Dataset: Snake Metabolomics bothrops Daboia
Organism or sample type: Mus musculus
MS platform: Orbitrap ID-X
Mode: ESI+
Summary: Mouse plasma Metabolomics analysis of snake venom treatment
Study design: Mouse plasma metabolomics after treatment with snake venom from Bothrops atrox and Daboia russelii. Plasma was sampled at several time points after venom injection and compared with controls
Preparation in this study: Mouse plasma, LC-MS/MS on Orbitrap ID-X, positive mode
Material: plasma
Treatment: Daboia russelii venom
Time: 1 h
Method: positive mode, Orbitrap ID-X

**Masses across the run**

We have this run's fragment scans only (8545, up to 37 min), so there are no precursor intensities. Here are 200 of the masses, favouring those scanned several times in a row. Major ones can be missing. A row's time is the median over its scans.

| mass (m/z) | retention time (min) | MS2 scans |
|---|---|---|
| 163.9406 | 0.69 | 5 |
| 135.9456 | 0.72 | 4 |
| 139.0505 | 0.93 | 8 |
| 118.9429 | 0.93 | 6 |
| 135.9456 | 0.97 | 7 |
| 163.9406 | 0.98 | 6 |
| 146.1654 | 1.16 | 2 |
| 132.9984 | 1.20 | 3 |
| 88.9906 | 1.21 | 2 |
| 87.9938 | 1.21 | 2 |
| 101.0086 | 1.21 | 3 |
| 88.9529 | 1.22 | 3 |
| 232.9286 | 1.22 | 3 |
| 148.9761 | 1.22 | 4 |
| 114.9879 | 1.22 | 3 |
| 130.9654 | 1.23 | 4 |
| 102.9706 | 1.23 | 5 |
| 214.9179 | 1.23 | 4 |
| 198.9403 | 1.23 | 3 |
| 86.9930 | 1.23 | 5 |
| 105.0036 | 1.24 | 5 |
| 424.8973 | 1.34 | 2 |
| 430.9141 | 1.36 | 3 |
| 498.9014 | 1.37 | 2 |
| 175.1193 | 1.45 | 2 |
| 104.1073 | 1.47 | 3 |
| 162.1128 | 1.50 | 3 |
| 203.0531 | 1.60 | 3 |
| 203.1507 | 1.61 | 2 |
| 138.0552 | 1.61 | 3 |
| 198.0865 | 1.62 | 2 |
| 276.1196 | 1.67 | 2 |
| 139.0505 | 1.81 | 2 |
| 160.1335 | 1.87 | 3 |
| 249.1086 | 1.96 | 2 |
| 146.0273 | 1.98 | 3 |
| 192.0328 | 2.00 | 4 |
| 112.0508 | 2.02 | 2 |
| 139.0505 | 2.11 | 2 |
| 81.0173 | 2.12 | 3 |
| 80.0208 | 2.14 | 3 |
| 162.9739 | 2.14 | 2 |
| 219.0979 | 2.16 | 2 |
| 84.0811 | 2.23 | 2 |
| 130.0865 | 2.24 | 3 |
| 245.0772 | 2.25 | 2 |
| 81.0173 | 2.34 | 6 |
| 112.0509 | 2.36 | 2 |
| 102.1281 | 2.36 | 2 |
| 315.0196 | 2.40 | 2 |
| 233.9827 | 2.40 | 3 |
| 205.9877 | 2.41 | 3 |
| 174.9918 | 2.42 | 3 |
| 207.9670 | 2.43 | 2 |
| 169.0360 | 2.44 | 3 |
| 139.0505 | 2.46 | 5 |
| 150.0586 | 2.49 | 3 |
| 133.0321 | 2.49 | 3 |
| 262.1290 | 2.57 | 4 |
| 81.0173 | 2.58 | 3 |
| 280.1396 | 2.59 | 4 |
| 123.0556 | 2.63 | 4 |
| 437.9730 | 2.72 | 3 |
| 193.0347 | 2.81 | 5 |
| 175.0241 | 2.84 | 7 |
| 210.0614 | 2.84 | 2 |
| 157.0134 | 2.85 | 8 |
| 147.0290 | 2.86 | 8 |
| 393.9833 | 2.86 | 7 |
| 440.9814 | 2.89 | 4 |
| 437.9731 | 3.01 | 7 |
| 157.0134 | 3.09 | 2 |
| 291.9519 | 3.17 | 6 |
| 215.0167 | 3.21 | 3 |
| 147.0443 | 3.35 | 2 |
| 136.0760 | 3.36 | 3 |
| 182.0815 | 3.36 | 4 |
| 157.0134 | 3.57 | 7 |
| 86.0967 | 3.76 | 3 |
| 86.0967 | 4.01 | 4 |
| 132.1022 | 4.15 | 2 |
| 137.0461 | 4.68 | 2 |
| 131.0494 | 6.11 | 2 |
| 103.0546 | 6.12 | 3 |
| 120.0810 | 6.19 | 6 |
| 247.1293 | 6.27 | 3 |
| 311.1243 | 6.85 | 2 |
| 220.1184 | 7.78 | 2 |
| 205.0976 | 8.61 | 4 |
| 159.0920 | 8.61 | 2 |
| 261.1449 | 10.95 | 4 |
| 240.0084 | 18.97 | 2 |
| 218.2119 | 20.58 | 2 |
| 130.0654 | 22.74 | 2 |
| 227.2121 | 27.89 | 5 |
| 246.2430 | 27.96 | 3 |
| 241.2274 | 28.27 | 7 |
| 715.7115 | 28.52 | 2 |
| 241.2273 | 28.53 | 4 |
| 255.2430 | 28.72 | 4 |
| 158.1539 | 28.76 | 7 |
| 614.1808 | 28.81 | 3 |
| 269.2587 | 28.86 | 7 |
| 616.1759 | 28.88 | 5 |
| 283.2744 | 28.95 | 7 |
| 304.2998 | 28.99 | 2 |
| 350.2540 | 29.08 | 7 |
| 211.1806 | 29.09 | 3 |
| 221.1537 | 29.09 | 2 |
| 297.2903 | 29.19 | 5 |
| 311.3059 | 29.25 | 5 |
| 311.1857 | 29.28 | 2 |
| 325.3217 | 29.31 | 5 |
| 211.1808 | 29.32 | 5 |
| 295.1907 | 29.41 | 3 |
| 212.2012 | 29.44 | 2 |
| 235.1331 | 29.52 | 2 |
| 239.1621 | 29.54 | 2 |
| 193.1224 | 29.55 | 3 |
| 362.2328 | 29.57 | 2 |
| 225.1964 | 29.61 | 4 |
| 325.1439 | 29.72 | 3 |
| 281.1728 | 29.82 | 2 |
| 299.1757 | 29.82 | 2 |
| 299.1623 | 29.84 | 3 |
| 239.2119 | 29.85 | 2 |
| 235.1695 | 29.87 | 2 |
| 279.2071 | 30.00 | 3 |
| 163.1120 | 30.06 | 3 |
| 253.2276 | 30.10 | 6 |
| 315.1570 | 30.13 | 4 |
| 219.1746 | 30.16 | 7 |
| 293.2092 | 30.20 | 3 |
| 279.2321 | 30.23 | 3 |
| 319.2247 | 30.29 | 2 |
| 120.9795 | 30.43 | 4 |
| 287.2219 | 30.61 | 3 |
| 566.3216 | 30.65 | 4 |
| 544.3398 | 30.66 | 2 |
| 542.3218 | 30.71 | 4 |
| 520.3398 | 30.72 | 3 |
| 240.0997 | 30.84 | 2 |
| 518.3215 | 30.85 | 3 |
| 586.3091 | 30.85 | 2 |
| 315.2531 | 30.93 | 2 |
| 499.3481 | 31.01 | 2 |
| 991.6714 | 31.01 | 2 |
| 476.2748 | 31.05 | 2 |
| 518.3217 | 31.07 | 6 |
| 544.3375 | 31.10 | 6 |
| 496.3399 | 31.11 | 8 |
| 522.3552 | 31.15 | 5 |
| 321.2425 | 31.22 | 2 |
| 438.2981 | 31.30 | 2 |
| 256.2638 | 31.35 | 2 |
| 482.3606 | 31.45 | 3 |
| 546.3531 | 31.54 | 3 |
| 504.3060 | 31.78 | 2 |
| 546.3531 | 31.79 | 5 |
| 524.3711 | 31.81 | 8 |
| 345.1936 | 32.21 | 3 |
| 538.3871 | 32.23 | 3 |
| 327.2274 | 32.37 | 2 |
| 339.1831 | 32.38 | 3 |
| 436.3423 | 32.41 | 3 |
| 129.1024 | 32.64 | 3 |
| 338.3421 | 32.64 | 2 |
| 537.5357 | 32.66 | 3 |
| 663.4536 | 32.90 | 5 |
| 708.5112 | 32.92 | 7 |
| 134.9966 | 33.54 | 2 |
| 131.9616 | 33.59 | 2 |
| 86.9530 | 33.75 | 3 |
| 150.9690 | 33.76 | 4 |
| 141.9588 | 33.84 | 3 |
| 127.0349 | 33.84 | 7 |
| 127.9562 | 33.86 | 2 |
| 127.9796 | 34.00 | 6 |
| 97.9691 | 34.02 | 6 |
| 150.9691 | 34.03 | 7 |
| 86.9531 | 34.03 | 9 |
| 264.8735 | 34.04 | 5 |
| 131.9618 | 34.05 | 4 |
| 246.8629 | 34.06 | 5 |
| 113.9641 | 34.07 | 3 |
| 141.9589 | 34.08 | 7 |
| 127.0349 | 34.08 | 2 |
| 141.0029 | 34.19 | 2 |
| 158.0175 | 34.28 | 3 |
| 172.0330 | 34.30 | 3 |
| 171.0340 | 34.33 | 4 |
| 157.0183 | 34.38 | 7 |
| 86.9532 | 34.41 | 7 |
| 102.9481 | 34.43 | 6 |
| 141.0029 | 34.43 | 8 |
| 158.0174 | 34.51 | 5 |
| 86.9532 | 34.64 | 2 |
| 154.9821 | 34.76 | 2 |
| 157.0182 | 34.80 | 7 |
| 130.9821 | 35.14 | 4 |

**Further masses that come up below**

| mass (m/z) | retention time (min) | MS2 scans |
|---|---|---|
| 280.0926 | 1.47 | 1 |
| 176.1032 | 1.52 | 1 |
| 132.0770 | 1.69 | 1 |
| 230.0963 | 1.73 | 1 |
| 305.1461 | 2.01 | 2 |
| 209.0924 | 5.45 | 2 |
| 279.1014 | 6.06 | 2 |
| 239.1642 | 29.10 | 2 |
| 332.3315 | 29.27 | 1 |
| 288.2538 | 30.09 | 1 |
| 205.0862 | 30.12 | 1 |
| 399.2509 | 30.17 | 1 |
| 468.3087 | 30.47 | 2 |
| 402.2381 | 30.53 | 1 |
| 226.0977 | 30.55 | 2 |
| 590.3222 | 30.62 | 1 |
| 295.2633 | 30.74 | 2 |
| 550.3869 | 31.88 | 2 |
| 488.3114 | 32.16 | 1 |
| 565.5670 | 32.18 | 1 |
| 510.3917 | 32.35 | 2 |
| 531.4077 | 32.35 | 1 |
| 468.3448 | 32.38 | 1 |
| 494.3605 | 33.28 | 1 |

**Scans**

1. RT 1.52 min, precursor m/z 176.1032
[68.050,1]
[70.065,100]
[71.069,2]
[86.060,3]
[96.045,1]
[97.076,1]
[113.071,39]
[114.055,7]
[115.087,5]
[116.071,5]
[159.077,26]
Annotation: Putatively Citrulline (C6H13N3O3, [M+H]+): NC(=O)NCCCC(N)C(=O)O. Compound class: Carboxylic acids and derivatives.
Peak assignments:
- 159.077: C6H11N2O3+
- 116.071: C5H10NO2+ from *CCCC(N)C(=O)O
- 115.087: C5H11N2O+
- 114.055: C5H8NO2+
- 113.071: C5H9N2O+
- 96.045: C5H6NO+
- 86.060: C4H8NO+
- 70.065: C4H8N+
- 68.050: C4H6N+

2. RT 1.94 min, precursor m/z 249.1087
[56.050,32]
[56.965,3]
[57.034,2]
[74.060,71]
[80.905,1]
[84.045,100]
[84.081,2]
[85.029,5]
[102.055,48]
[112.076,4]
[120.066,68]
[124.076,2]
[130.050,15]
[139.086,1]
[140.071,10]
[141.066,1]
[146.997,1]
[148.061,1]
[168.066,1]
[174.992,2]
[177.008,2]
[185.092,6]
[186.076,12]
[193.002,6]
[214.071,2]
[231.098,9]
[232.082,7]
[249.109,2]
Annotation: Likely gamma-glutamylthreonine, CC(O)C(NC(=O)CCC(N)C(=O)O)C(=O)O (C9H16N2O6, [M+H]+). Estimated probability 0.77. Likely class: Carboxylic acids and derivatives.
Peak assignments:
- 249.109: precursor
- 232.082: C9H14NO6+
- 231.098: C9H15N2O5+
- 186.076: C8H12NO4+
- 185.092: C8H13N2O3+
- 140.071: C7H10NO2+
- 130.050: C5H8NO3+ from *C(=O)CCC(N)C(=O)O
- 120.066: C4H10NO3+ from *NC(C(=O)O)C(C)O
- 102.055: C4H8NO2+ from *CCC(N)C(=O)O
- 85.029: C4H5O2+
- 84.045: C4H6NO+
- 74.060: C3H8NO+
- 56.050: C3H6N+
Chance of each structure for C9H16N2O6 [M+H]+:
- gamma-glutamylthreonine, CC(O)C(NC(=O)CCC(N)C(=O)O)C(=O)O 77%
- not listed 23%

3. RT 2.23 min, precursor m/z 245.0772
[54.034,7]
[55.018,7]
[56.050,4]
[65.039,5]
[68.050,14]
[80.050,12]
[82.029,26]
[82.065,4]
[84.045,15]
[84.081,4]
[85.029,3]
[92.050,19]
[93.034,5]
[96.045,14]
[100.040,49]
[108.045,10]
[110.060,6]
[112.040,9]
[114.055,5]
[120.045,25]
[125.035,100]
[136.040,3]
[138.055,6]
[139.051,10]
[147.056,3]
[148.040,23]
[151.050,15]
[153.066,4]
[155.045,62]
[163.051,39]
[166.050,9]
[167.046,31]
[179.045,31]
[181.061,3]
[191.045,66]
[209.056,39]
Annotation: Pseudouridine, C9H12N2O6, [M+H]+, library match (level 2). SMILES O=c1[nH]cc(C2OC(CO)C(O)C2O)c(=O)[nH]1. (Nucleosides, nucleotides, and analogues / Nucleoside and nucleotide analogues).
Peak assignments:
- 191.045: C9H7N2O3+
- 181.061: C8H9N2O3+
- 179.045: C8H7N2O3+
- 167.046: C7H7N2O3+
- 166.050: C8H8NO3+
- 163.051: C8H7N2O2+
- 155.045: C6H7N2O3+
- 151.050: C7H7N2O2+
- 148.040: C8H6NO2+
- 139.051: C6H7N2O2+
- 138.055: C7H8NO2+
- 136.040: C7H6NO2+
- 125.035: C5H5N2O2+
- 120.045: C7H6NO+
- 112.040: C5H6NO2+
- 110.060: C6H8NO+
- 108.045: C6H6NO+
- 96.045: C5H6NO+
- 92.050: C6H6N+
- 85.029: C4H5O2+
- 84.045: C4H6NO+
- 82.065: C5H8N+
- 82.029: C4H4NO+
- 80.050: C5H6N+
- 68.050: C4H6N+
- 55.018: C3H3O+
- 54.034: C3H4N+

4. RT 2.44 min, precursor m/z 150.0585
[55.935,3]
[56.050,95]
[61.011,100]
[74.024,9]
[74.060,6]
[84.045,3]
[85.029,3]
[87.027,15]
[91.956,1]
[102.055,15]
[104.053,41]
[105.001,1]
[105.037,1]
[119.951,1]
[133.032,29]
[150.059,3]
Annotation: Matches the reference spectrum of Methionine. Formula C5H11NO2S, ion [M+H]+, structure CSCCC(N)C(=O)O. Compound class: Organic acids and derivatives > Carboxylic acids and derivatives.
Peak assignments:
- 150.059: precursor
- 133.032: C5H9O2S+
- 105.037: C4H9OS+
- 105.001: C3H5O2S+
- 104.053: C4H10NS+
- 102.055: C4H8NO2+
- 87.027: C4H7S+
- 85.029: C4H5O2+
- 84.045: C4H6NO+
- 74.060: C3H8NO+
- 74.024: C2H4NO2+
- 61.011: C2H5S+
- 56.050: C3H6N+

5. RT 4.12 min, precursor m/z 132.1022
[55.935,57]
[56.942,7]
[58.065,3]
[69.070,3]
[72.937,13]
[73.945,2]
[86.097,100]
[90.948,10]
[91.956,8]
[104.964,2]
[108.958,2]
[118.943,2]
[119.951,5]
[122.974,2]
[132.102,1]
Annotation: [M+H]+ of C6H13NO2; a weak lead is Isoleucine, CCC(C)C(N)C(=O)O or something close to it. Estimated probability 0.60. Likely class: Carboxylic acids and derivatives.
Peak assignments:
- 132.102: precursor
- 86.097: C5H12N+

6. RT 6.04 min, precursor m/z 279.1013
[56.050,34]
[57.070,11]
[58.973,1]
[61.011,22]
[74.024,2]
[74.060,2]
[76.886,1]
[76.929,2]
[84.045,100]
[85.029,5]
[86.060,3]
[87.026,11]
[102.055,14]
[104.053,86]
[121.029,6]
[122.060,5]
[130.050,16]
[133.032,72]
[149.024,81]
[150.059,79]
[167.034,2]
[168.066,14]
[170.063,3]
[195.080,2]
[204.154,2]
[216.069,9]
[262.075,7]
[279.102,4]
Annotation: gamma-Glutamylmethionine, C10H18N2O5S, [M+H]+, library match (level 2). SMILES CSCCC(NC(=O)CCC(N)C(=O)O)C(=O)O. Belongs to Organic acids and derivatives > Carboxylic acids and derivatives.
Peak assignments:
- 279.102: precursor
- 170.063: C8H12NOS+
- 168.066: C8H10NO3+
- 150.059: C5H12NO2S+ from *NC(CCSC)C(=O)O
- 149.024: C8H5O3+
- 133.032: C5H9O2S+ from *C(CCSC)C(=O)O
- 130.050: C5H8NO3+ from *C(=O)CCC(N)C(=O)O
- 122.060: C7H8NO+
- 104.053: C4H10NS+
- 102.055: C4H8NO2+ from *CCC(N)C(=O)O
- 87.026: C4H7S+
- 84.045: C4H6NO+
- 61.011: C2H5S+
- 56.050: C3H6N+

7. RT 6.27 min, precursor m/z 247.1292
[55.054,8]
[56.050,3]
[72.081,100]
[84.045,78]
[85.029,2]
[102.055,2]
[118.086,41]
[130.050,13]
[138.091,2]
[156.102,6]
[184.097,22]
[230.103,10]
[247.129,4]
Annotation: Likely gamma-glutamylvaline, CC(C)C(NC(=O)CCC(N)C(=O)O)C(=O)O (C10H18N2O5, [M+H]+). Estimated probability 0.71. Likely class: Carboxylic acids and derivatives.
Peak assignments:
- 247.129: precursor
- 230.103: C10H16NO5+
- 184.097: C9H14NO3+
- 156.102: C8H14NO2+
- 130.050: C5H8NO3+ from *C(=O)CCC(N)C(=O)O
- 118.086: C5H12NO2+ from *NC(C(=O)O)C(C)C
- 84.045: C4H6NO+
- 72.081: C4H10N+ valine immonium
- 55.054: C4H7+
Chance of each structure for C10H18N2O5 [M+H]+:
- gamma-glutamylvaline, CC(C)C(NC(=O)CCC(N)C(=O)O)C(=O)O 71%
- 2-amino-5-[[(1S)-1-carboxybutyl]amino]-5-oxopentanoic acid, CCCC(NC(=O)CCC(N)C(=O)O)C(=O)O 4%
- not listed 25%

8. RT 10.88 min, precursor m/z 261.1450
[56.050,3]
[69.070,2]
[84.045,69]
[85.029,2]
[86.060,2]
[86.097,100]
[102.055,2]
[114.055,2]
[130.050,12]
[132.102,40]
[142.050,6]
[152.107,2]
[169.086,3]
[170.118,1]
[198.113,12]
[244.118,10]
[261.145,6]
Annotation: [M+H]+ of C11H20N2O5; a weak lead is 2-[[(4S)-4-amino-4-carboxybutanoyl]amino]hexanoic acid, CCCCC(NC(=O)CCC(N)C(=O)O)C(=O)O or something close to it. Estimated probability 0.51. Likely class: Carboxylic acids and derivatives.
Peak assignments:
- 261.145: precursor
- 244.118: C11H18NO5+
- 198.113: C10H16NO3+
- 142.050: C6H8NO3+
- 132.102: C6H14NO2+
- 130.050: C5H8NO3+
- 86.097: C5H12N+
- 84.045: C4H6NO+

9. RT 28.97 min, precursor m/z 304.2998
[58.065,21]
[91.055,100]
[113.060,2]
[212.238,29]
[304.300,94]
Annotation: Benzododecinium, CCCCCCCCCCCC[N+](C)(C)Cc1ccccc1 or a close isomer (C21H38N, [M]+). Estimated probability 0.97. Likely class: Benzene and substituted derivatives.
Peak assignments:
- 304.300: precursor
- 212.238: C14H30N+
- 91.055: C7H7+
- 58.065: C3H8N+

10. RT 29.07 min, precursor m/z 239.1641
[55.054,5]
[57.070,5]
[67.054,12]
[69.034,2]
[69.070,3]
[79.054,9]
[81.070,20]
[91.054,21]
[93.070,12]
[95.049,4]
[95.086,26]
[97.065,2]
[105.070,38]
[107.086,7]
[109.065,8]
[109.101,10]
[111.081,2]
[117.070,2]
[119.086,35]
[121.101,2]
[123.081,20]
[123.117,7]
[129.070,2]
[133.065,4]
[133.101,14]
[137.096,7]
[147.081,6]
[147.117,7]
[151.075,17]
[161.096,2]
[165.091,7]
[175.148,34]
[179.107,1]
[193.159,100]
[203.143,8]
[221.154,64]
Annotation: Level 2: 3,4-Dimethyl-5-pentyl-2-furanpropanoic acid | C14H22O3 | [M+H]+ | CCCCCc1oc(CCC(=O)O)c(C)c1C Regioisomers cannot be ruled out by MS2. Belongs to Lipids and lipid-like molecules > Fatty Acyls.
Peak assignments:
- 221.154: C14H21O2+
- 203.143: C14H19O+
- 193.159: C13H21O+
- 175.148: C13H19+
- 165.091: C10H13O2+
- 151.075: C9H11O2+
- 147.117: C11H15+
- 137.096: C9H13O+
- 133.101: C10H13+
- 123.117: C9H15+
- 123.081: C8H11O+
- 119.086: C9H11+
- 109.101: C8H13+
- 109.065: C7H9O+
- 107.086: C8H11+
- 105.070: C8H9+
- 95.086: C7H11+
- 93.070: C7H9+
- 91.054: C7H7+
- 81.070: C6H9+
- 79.054: C6H7+
- 69.070: C5H9+
- 67.054: C5H7+
- 57.070: C4H9+ from *CCCC

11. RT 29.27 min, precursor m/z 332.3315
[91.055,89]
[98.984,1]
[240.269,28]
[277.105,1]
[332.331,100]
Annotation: [M]+ of C23H42N; a weak lead is Benzyl-dimethyl-tetradecylammonium, CCCCCCCCCCCCCC[N+](C)(C)Cc1ccccc1 or something close to it. Estimated probability 0.58. Likely class: Benzene and substituted derivatives.
Peak assignments:
- 332.331: precursor
- 240.269: C16H34N+
- 91.055: C7H7+

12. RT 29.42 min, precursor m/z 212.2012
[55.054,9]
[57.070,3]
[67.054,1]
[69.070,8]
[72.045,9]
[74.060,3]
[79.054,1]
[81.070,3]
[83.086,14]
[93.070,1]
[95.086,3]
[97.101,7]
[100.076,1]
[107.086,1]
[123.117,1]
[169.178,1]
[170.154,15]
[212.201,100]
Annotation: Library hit: N-Ethyl-4-menthane-3-carboxamide; C13H25NO; [M+H]+; CC(C)C1CCC(C)CC1C(=O)NCC. Compound class: Lipids and lipid-like molecules > Prenol lipids.
Peak assignments:
- 212.201: precursor
- 170.154: C10H20NO+
- 123.117: C9H15+
- 107.086: C8H11+
- 100.076: C5H10NO+
- 97.101: C7H13+
- 95.086: C7H11+
- 93.070: C7H9+
- 83.086: C6H11+
- 81.070: C6H9+
- 79.054: C6H7+
- 74.060: C3H8NO+
- 72.045: C3H6NO+
- 69.070: C5H9+
- 67.054: C5H7+
- 57.070: C4H9+
- 55.054: C4H7+

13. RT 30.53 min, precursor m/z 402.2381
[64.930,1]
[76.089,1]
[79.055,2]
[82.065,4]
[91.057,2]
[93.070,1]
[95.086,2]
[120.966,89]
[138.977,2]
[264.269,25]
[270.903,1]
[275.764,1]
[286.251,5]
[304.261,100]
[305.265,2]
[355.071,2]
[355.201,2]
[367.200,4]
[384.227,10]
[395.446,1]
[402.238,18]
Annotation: Likely the lipid SPBP 18:1;O2 (C18H38NO5P, [M+Na]+).

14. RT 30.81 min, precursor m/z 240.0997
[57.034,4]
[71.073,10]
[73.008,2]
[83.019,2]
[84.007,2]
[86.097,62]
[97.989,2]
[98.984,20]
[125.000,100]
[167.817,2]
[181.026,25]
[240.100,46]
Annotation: [M]+ of C8H19NO5P; a weak lead is C[N+](C)(C)CCOP(=O)(O)OCCC=O or something close to it. Estimated probability 0.50. Likely class: Organic phosphoric acids and derivatives.
Peak assignments:
- 240.100: precursor
- 181.026: C5H10O5P+
- 125.000: C2H6O4P+
- 98.984: H4O4P+
- 86.097: C5H12N+

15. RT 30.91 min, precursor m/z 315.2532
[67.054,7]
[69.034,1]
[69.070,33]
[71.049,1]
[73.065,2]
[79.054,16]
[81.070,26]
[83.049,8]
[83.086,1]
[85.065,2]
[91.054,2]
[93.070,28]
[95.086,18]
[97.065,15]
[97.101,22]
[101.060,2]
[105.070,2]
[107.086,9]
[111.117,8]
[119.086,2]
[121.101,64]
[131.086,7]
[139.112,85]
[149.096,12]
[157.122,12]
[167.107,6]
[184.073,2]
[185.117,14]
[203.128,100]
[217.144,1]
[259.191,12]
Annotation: Level 2: Dibutyl sebacate | C18H34O4 | [M+H]+ | CCCCOC(=O)CCCCCCCCC(=O)OCCCC A positional isomer or stereoisomer could give the same spectrum. Belongs to Lipids and lipid-like molecules / Fatty Acyls.
Peak assignments:
- 259.191: C14H27O4+ from *OC(=O)CCCCCCCCC(=O)OCCCC
- 203.128: C10H19O4+
- 185.117: C10H17O3+
- 167.107: C10H15O2+
- 157.122: C9H17O2+ from *CCCCC(=O)OCCCC
- 149.096: C10H13O+
- 139.112: C9H15O+
- 131.086: C10H11+
- 121.101: C9H13+
- 119.086: C9H11+
- 111.117: C8H15+
- 107.086: C8H11+
- 105.070: C8H9+
- 101.060: C5H9O2+ from *C(=O)OCCCC
- 97.101: C7H13+
- 97.065: C6H9O+
- 95.086: C7H11+
- 93.070: C7H9+
- 91.054: C7H7+
- 85.065: C5H9O+
- 83.086: C6H11+
- 83.049: C5H7O+
- 81.070: C6H9+
- 79.054: C6H7+
- 73.065: C4H9O+ from *OCCCC
- 71.049: C4H7O+
- 69.070: C5H9+
- 69.034: C4H5O+
- 67.054: C5H7+

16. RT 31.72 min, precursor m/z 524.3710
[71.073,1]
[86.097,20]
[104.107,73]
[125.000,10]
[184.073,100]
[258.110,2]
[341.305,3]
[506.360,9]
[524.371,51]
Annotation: Fragments are those of a lysophosphatidylcholine. Mass fits LPC 18:0, C26H54NO7P, as [M+H]+. The spectrum gives chain length, not branching or attachment site.
Peak assignments:
- 524.371: precursor
- 506.360: C26H53NO6P+
- 184.073: C5H15NO4P+
- 125.000: C2H6O4P+
- 104.107: C5H14NO+
- 86.097: C5H12N+

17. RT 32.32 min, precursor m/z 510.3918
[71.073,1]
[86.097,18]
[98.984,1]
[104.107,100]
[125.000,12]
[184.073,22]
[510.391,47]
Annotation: Likely the lipid LPC O-18:0 (C26H56NO6P, [M+H]+). Estimated probability 0.77.
Peak assignments:
- 510.391: precursor
- 184.073: C5H15NO4P+
- 125.000: C2H6O4P+
- 104.107: C5H14NO+
- 86.097: C5H12N+

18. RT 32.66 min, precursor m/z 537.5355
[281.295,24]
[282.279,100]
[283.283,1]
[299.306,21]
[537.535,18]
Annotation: [M+H]+ of C34H68N2O2; probably N-[2-(hexadecanoylamino)ethyl]hexadecanamide, CCCCCCCCCCCCCCCC(=O)NCCNC(=O)CCCCCCCCCCCCCCC or a near isomer. Estimated probability 0.73. Likely class: Fatty Acyls.
Peak assignments:
- 537.535: precursor
- 299.306: C18H39N2O+
- 282.279: C18H36NO+
- 281.295: C18H37N2+

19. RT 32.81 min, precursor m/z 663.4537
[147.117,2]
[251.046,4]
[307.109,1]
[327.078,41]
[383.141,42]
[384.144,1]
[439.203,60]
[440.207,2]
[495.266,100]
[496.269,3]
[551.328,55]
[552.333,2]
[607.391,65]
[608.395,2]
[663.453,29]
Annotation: C42H63O4P, seen as [M+H]+. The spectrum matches Tris(2,4-di-tert-butylphenyl)phosphate, c1(C(C)(C)C)cc(C(C)(C)C)ccc1OP(=O)(Oc1ccc(C(C)(C)C)cc1C(C)(C)C)Oc1ccc(C(C)(C)C)cc1C(C)(C)C (MSI level 2). A positional isomer or stereoisomer could give the same spectrum. Class: Organic acids and derivatives > Organic phosphoric acids and derivatives.
Peak assignments:
- 663.453: precursor
- 607.391: C38H56O4P+
- 551.328: C34H48O4P+
- 495.266: C30H40O4P+
- 439.203: C26H32O4P+
- 383.141: C22H24O4P+
- 327.078: C18H16O4P+

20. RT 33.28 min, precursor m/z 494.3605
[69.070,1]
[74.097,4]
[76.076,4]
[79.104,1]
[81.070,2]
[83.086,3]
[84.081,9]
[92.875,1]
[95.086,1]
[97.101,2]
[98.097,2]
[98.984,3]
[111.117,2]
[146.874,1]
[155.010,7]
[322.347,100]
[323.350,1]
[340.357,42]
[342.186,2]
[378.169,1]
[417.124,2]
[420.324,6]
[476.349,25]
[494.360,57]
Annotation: C25H52NO6P, seen as [M+H]+: LPE O-20:1. Compound class: ether lysophosphatidylethanolamine.
Peak assignments:
- 494.360: precursor
- 340.357: C22H46NO+
- 322.347: C22H44N+
- 155.010: C3H8O5P+
- 84.081: C5H10N+

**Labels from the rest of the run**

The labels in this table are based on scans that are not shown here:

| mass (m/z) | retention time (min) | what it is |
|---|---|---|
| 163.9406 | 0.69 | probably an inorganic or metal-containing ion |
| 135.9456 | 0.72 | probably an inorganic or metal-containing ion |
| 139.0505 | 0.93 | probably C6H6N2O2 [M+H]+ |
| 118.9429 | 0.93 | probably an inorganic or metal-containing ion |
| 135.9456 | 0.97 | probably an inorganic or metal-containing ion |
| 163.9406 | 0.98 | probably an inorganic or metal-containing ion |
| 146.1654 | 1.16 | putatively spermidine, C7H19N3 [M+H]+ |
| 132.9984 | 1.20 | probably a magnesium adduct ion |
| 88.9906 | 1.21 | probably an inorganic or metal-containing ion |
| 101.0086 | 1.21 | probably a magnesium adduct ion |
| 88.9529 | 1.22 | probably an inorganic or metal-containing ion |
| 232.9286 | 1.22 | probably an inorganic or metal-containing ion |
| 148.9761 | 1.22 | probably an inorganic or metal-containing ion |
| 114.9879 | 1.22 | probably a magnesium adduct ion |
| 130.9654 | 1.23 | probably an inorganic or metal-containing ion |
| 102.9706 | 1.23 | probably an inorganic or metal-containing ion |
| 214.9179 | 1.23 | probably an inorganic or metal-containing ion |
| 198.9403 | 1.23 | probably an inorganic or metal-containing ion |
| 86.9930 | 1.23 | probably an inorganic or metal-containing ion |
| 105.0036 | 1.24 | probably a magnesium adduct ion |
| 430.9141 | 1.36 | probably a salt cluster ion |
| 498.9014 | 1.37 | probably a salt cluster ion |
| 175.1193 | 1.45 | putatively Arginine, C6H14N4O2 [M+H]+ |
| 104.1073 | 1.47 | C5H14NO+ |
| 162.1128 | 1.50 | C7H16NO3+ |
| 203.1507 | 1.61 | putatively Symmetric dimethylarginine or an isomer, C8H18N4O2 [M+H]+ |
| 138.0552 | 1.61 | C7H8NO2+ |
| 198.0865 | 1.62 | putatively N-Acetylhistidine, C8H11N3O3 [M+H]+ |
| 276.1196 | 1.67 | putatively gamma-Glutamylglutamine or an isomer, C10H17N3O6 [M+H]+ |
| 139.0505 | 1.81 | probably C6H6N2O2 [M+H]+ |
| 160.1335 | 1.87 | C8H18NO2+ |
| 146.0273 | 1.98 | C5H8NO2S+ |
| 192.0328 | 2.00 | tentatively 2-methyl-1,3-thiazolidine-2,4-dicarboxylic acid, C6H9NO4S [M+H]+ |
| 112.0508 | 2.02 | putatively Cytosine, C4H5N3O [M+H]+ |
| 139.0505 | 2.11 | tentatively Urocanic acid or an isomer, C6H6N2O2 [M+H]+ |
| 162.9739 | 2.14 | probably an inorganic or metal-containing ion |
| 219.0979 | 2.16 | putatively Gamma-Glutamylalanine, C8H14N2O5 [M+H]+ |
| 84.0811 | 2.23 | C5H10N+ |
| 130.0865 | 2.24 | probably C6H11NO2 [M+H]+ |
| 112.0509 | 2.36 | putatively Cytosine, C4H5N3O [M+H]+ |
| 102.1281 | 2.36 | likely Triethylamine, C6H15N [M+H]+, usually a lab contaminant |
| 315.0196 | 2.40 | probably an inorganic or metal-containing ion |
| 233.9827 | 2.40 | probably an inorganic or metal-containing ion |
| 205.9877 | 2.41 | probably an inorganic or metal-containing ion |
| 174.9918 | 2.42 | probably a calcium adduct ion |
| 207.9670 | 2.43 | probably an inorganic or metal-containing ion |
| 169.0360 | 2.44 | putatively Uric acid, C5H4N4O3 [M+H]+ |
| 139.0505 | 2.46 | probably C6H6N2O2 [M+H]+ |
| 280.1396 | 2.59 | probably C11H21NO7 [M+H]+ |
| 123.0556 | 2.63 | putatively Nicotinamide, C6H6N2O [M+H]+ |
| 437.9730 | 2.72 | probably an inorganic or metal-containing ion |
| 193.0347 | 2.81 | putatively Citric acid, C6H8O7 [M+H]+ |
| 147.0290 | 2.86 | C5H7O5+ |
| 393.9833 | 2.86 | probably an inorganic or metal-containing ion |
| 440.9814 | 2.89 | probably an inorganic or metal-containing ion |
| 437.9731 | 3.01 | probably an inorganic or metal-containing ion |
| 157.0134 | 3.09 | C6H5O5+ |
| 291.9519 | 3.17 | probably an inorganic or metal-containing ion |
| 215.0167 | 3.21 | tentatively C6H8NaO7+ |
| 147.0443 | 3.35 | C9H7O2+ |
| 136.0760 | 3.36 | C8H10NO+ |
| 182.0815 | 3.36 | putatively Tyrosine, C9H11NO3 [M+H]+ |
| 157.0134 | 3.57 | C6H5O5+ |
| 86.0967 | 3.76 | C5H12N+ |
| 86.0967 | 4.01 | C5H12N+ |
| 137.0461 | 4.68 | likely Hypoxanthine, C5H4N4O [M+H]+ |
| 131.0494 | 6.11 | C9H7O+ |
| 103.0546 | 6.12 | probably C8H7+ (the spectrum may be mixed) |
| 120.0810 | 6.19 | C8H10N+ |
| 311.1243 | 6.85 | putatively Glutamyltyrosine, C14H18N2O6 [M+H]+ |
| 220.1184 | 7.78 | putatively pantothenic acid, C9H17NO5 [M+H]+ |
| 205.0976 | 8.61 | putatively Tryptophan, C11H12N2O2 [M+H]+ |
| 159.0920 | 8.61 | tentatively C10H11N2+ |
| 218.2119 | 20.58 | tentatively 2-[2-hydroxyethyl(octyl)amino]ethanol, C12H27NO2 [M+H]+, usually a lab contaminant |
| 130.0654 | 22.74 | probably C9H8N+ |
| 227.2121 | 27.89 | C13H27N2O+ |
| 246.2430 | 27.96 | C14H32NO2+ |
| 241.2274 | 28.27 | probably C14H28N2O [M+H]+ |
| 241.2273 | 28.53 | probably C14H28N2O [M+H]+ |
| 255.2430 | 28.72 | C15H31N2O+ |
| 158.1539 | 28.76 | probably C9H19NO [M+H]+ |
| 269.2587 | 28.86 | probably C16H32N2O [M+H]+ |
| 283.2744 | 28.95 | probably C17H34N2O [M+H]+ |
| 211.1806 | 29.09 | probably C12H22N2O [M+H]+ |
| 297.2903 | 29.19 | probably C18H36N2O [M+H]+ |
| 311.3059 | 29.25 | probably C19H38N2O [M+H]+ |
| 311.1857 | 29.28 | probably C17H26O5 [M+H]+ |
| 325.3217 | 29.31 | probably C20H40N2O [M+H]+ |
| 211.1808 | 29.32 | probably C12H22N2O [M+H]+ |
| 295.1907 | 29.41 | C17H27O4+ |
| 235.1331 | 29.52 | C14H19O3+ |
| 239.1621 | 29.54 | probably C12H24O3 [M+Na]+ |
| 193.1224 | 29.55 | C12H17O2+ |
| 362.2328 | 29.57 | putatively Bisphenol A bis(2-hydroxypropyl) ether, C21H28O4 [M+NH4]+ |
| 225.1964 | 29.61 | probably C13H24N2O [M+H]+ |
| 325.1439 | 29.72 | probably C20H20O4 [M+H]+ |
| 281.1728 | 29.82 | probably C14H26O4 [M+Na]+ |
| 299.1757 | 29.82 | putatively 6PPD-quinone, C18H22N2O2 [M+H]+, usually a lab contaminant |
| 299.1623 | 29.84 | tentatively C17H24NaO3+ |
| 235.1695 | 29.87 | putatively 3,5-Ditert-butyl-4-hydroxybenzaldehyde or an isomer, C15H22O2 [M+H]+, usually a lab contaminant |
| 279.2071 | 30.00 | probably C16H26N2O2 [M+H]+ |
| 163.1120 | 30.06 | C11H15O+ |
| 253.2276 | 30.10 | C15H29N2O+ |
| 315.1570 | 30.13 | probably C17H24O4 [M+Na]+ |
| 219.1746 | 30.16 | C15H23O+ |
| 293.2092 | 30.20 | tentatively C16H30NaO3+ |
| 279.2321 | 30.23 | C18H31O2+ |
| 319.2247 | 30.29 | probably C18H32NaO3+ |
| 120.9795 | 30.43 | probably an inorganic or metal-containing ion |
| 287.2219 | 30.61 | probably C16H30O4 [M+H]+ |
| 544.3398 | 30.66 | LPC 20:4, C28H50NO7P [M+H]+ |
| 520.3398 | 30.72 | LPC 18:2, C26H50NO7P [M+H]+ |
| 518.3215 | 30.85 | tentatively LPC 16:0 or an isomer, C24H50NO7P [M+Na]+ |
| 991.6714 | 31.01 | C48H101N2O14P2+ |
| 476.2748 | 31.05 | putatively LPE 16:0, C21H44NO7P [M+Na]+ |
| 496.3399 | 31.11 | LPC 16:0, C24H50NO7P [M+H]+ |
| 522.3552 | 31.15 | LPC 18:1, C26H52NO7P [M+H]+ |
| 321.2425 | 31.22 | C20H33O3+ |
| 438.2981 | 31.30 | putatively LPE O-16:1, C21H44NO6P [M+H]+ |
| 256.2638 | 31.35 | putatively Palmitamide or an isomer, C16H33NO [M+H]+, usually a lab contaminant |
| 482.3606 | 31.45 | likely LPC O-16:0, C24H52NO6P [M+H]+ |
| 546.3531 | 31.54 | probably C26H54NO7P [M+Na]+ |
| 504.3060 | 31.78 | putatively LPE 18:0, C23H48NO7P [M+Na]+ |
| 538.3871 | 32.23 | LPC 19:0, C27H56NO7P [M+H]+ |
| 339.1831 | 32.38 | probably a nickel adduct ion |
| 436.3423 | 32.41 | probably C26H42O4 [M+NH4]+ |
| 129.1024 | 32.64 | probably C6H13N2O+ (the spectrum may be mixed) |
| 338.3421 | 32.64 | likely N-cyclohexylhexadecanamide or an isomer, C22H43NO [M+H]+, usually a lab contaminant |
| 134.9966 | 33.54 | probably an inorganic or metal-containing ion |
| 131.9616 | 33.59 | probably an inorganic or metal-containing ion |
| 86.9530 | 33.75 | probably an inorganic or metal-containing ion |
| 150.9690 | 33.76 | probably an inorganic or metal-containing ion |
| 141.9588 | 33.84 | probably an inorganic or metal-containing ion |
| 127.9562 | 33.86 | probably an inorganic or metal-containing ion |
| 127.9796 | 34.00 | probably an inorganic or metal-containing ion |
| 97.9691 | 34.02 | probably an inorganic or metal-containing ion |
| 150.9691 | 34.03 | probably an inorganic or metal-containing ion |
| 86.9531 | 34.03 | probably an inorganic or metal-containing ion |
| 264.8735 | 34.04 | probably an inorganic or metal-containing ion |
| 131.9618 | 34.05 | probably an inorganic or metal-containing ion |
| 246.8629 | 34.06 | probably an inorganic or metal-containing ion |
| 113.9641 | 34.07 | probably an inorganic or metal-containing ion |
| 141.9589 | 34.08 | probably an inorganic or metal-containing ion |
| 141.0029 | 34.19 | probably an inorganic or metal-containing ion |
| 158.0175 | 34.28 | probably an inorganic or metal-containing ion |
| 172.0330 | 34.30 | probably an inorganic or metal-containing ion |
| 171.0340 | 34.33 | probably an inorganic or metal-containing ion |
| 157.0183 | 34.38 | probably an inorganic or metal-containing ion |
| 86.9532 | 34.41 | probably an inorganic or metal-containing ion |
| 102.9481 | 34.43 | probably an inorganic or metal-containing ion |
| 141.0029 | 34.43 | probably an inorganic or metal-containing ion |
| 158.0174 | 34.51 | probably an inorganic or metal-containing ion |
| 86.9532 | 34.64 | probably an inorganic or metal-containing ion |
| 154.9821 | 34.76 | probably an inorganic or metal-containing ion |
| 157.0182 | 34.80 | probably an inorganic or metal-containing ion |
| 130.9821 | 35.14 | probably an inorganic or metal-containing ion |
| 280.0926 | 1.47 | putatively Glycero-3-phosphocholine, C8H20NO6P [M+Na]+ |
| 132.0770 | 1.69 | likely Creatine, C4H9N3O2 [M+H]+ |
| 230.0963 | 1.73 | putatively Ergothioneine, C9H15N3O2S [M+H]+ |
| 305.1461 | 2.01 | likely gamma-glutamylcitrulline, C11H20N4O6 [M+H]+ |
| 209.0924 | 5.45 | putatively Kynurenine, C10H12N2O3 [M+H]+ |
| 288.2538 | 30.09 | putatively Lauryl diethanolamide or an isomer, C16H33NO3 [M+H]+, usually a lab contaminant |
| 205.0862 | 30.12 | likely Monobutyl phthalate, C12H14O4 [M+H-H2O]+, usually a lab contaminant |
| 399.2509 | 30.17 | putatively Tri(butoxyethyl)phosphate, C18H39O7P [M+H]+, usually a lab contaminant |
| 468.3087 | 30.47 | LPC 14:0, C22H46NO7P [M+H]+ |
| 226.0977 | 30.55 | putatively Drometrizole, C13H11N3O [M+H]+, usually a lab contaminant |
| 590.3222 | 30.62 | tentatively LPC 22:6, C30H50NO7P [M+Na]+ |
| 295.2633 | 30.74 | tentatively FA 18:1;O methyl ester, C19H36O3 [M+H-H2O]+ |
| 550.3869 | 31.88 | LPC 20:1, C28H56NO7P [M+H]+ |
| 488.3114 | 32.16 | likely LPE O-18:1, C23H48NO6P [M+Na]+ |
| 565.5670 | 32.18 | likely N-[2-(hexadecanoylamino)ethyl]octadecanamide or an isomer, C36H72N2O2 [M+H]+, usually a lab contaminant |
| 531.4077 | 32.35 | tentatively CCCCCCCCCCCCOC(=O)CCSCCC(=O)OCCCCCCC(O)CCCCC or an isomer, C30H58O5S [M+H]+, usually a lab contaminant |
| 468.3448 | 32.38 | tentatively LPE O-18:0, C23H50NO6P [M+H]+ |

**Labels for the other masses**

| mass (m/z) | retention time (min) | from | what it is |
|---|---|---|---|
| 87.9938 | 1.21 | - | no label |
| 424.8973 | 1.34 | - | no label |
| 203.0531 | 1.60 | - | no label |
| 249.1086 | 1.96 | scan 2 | likely gamma-glutamylthreonine, C9H16N2O6 [M+H]+ |
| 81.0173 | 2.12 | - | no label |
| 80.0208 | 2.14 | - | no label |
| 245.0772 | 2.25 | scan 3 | putatively Pseudouridine, C9H12N2O6 [M+H]+ |
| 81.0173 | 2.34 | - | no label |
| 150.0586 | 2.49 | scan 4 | putatively Methionine, C5H11NO2S [M+H]+ |
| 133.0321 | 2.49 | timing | probably [M+H-NH3]+ of the molecule that gives 150.0586 (putatively Methionine) |
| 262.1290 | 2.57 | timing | probably [M+H-H2O]+ of the molecule that gives 280.1396 (C11H21NO7) |
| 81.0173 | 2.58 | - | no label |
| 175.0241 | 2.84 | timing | probably [M+H-H2O]+ of the molecule that gives 193.0347 (putatively Citric acid) |
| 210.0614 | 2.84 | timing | probably [M+NH4]+ of the molecule that gives 193.0347 (putatively Citric acid) |
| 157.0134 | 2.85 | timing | probably [M+H-2H2O]+ of the molecule that gives 193.0347 (putatively Citric acid) |
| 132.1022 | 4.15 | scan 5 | tentatively Isoleucine or an isomer, C6H13NO2 [M+H]+ |
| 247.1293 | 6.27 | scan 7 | likely gamma-glutamylvaline, C10H18N2O5 [M+H]+ |
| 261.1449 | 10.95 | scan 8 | tentatively 2-[[(4S)-4-amino-4-carboxybutanoyl]amino]hexanoic acid or an isomer, C11H20N2O5 [M+H]+ |
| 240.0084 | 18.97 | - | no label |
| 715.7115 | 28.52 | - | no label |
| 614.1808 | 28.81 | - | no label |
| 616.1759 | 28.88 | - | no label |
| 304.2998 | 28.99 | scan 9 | Benzododecinium or an isomer, C21H38N [M]+, usually a lab contaminant |
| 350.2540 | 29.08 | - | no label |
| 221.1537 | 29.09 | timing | probably [M+H-H2O]+ of the molecule that gives 239.1642 (putatively 3,4-Dimethyl-5-pentyl-2-furanpropanoic acid) |
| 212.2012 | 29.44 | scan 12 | putatively N-Ethyl-4-menthane-3-carboxamide, C13H25NO [M+H]+ |
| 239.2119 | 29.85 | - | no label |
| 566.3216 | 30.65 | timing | probably [M+Na]+ of the molecule that gives 544.3398 (LPC 20:4) |
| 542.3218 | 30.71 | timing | probably [M+Na]+ of the molecule that gives 520.3398 (LPC 18:2) |
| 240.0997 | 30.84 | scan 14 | tentatively C[N+](C)(C)CCOP(=O)(O)OCCC=O or an isomer, C8H19NO5P [M]+ |
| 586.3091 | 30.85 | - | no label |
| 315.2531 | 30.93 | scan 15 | putatively Dibutyl sebacate, C18H34O4 [M+H]+, usually a lab contaminant |
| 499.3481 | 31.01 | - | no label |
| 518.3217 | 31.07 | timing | probably [M+Na]+ of the molecule that gives 496.3399 (LPC 16:0) |
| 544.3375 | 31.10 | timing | probably [M+Na]+ of the molecule that gives 522.3552 (LPC 18:1) |
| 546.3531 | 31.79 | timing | probably [M+Na]+ of the molecule that gives 524.3711 (LPC 18:0) |
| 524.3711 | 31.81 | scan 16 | LPC 18:0, C26H54NO7P [M+H]+ |
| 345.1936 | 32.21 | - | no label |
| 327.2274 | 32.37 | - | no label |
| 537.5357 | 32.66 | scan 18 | likely N-[2-(hexadecanoylamino)ethyl]hexadecanamide or an isomer, C34H68N2O2 [M+H]+, usually a lab contaminant |
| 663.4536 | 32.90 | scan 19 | putatively Tris(2,4-di-tert-butylphenyl)phosphate, C42H63O4P [M+H]+, usually a lab contaminant |
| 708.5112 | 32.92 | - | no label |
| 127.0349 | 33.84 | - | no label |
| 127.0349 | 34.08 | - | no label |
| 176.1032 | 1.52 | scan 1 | putatively Citrulline, C6H13N3O3 [M+H]+ |
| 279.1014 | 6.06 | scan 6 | putatively gamma-Glutamylmethionine, C10H18N2O5S [M+H]+ |
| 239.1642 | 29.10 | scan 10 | putatively 3,4-Dimethyl-5-pentyl-2-furanpropanoic acid, C14H22O3 [M+H]+ |
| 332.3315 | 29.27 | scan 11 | tentatively Benzyl-dimethyl-tetradecylammonium or an isomer, C23H42N [M]+, usually a lab contaminant |
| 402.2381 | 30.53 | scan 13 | likely SPBP 18:1;O2, C18H38NO5P [M+Na]+ |
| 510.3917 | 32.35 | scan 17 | likely LPC O-18:0, C26H56NO6P [M+H]+ |
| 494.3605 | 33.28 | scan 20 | putatively LPE O-20:1, C25H52NO6P [M+H]+ |

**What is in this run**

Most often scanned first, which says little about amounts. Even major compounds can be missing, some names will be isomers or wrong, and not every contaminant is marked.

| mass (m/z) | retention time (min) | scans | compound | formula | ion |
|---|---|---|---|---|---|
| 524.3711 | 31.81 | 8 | LPC 18:0 | C26H54NO7P | [M+H]+ |
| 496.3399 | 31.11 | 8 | LPC 16:0 | C24H50NO7P | [M+H]+ |
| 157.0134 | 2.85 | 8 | putatively Citric acid | C6H8O7 | probably [M+H-2H2O]+ |
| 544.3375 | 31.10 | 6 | LPC 18:1 | C26H52NO7P | probably [M+Na]+ |
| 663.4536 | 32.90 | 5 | putatively Tris(2,4-di-tert-butylphenyl)phosphate, usually a lab contaminant | C42H63O4P | [M+H]+ |
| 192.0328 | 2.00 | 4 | tentatively 2-methyl-1,3-thiazolidine-2,4-dicarboxylic acid | C6H9NO4S | [M+H]+ |
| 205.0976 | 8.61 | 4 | putatively Tryptophan | C11H12N2O2 | [M+H]+ |
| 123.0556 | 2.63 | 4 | putatively Nicotinamide | C6H6N2O | [M+H]+ |
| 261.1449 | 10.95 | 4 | tentatively 2-[[(4S)-4-amino-4-carboxybutanoyl]amino]hexanoic acid or an isomer | C11H20N2O5 | [M+H]+ |
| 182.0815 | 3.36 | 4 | putatively Tyrosine | C9H11NO3 | [M+H]+ |
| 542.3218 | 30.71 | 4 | LPC 18:2 | C26H50NO7P | probably [M+Na]+ |
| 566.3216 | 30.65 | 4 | LPC 20:4 | C28H50NO7P | probably [M+Na]+ |
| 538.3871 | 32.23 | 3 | LPC 19:0 | C27H56NO7P | [M+H]+ |
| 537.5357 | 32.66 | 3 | likely N-[2-(hexadecanoylamino)ethyl]hexadecanamide or an isomer, usually a lab contaminant | C34H68N2O2 | [M+H]+ |
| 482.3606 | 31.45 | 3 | likely LPC O-16:0 | C24H52NO6P | [M+H]+ |
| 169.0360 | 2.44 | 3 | putatively Uric acid | C5H4N4O3 | [M+H]+ |
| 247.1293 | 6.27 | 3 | likely gamma-glutamylvaline | C10H18N2O5 | [M+H]+ |
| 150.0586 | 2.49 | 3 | putatively Methionine | C5H11NO2S | [M+H]+ |
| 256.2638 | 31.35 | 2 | putatively Palmitamide or an isomer, usually a lab contaminant | C16H33NO | [M+H]+ |
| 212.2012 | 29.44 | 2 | putatively N-Ethyl-4-menthane-3-carboxamide | C13H25NO | [M+H]+ |
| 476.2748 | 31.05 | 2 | putatively LPE 16:0 | C21H44NO7P | [M+Na]+ |
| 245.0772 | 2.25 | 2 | putatively Pseudouridine | C9H12N2O6 | [M+H]+ |
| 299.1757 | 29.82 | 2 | putatively 6PPD-quinone, usually a lab contaminant | C18H22N2O2 | [M+H]+ |
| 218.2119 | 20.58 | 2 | tentatively 2-[2-hydroxyethyl(octyl)amino]ethanol, usually a lab contaminant | C12H27NO2 | [M+H]+ |
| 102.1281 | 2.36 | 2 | likely Triethylamine, usually a lab contaminant | C6H15N | [M+H]+ |
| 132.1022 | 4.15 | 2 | tentatively Isoleucine or an isomer | C6H13NO2 | [M+H]+ |
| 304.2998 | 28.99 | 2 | Benzododecinium or an isomer, usually a lab contaminant | C21H38N | [M]+ |
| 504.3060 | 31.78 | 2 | putatively LPE 18:0 | C23H48NO7P | [M+Na]+ |
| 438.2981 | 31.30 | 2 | putatively LPE O-16:1 | C21H44NO6P | [M+H]+ |
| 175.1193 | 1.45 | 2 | putatively Arginine | C6H14N4O2 | [M+H]+ |
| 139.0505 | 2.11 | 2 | tentatively Urocanic acid or an isomer | C6H6N2O2 | [M+H]+ |
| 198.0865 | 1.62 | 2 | putatively N-Acetylhistidine | C8H11N3O3 | [M+H]+ |
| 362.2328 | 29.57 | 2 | putatively Bisphenol A bis(2-hydroxypropyl) ether | C21H28O4 | [M+NH4]+ |
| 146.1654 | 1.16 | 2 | putatively spermidine | C7H19N3 | [M+H]+ |
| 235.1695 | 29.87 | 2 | putatively 3,5-Ditert-butyl-4-hydroxybenzaldehyde or an isomer, usually a lab contaminant | C15H22O2 | [M+H]+ |
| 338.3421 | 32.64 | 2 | likely N-cyclohexylhexadecanamide or an isomer, usually a lab contaminant | C22H43NO | [M+H]+ |
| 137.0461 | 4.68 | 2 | likely Hypoxanthine | C5H4N4O | [M+H]+ |
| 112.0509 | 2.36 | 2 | putatively Cytosine | C4H5N3O | [M+H]+ |
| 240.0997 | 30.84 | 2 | tentatively C[N+](C)(C)CCOP(=O)(O)OCCC=O or an isomer | C8H19NO5P | [M]+ |
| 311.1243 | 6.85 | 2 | putatively Glutamyltyrosine | C14H18N2O6 | [M+H]+ |
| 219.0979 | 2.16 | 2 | putatively Gamma-Glutamylalanine | C8H14N2O5 | [M+H]+ |
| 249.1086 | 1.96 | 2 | likely gamma-glutamylthreonine | C9H16N2O6 | [M+H]+ |
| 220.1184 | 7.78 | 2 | putatively pantothenic acid | C9H17NO5 | [M+H]+ |
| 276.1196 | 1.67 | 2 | putatively gamma-Glutamylglutamine or an isomer | C10H17N3O6 | [M+H]+ |
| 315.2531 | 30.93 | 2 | putatively Dibutyl sebacate, usually a lab contaminant | C18H34O4 | [M+H]+ |
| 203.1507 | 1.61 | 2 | putatively Symmetric dimethylarginine or an isomer | C8H18N4O2 | [M+H]+ |
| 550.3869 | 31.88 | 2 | LPC 20:1 | C28H56NO7P | [M+H]+ |
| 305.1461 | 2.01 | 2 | likely gamma-glutamylcitrulline | C11H20N4O6 | [M+H]+ |
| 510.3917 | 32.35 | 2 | likely LPC O-18:0 | C26H56NO6P | [M+H]+ |
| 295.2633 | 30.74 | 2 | tentatively FA 18:1;O methyl ester | C19H36O3 | [M+H-H2O]+ |
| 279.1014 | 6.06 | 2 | putatively gamma-Glutamylmethionine | C10H18N2O5S | [M+H]+ |
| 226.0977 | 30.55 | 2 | putatively Drometrizole, usually a lab contaminant | C13H11N3O | [M+H]+ |
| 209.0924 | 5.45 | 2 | putatively Kynurenine | C10H12N2O3 | [M+H]+ |
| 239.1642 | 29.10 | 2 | putatively 3,4-Dimethyl-5-pentyl-2-furanpropanoic acid | C14H22O3 | [M+H]+ |
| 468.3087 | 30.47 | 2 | LPC 14:0 | C22H46NO7P | [M+H]+ |
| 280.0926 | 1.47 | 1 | putatively Glycero-3-phosphocholine | C8H20NO6P | [M+Na]+ |
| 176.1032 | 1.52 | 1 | putatively Citrulline | C6H13N3O3 | [M+H]+ |
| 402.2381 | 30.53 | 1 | likely SPBP 18:1;O2 | C18H38NO5P | [M+Na]+ |
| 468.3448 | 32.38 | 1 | tentatively LPE O-18:0 | C23H50NO6P | [M+H]+ |
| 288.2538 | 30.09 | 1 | putatively Lauryl diethanolamide or an isomer, usually a lab contaminant | C16H33NO3 | [M+H]+ |
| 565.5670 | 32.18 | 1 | likely N-[2-(hexadecanoylamino)ethyl]octadecanamide or an isomer, usually a lab contaminant | C36H72N2O2 | [M+H]+ |
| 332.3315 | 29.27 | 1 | tentatively Benzyl-dimethyl-tetradecylammonium or an isomer, usually a lab contaminant | C23H42N | [M]+ |
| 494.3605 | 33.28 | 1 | putatively LPE O-20:1 | C25H52NO6P | [M+H]+ |
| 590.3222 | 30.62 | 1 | tentatively LPC 22:6 | C30H50NO7P | [M+Na]+ |
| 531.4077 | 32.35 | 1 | tentatively CCCCCCCCCCCCOC(=O)CCSCCC(=O)OCCCCCCC(O)CCCCC or an isomer, usually a lab contaminant | C30H58O5S | [M+H]+ |
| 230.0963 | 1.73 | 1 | putatively Ergothioneine | C9H15N3O2S | [M+H]+ |
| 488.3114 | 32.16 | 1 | likely LPE O-18:1 | C23H48NO6P | [M+Na]+ |
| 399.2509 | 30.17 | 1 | putatively Tri(butoxyethyl)phosphate, usually a lab contaminant | C18H39O7P | [M+H]+ |
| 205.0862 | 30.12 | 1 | likely Monobutyl phthalate, usually a lab contaminant | C12H14O4 | [M+H-H2O]+ |
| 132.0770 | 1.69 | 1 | likely Creatine | C4H9N3O2 | [M+H]+ |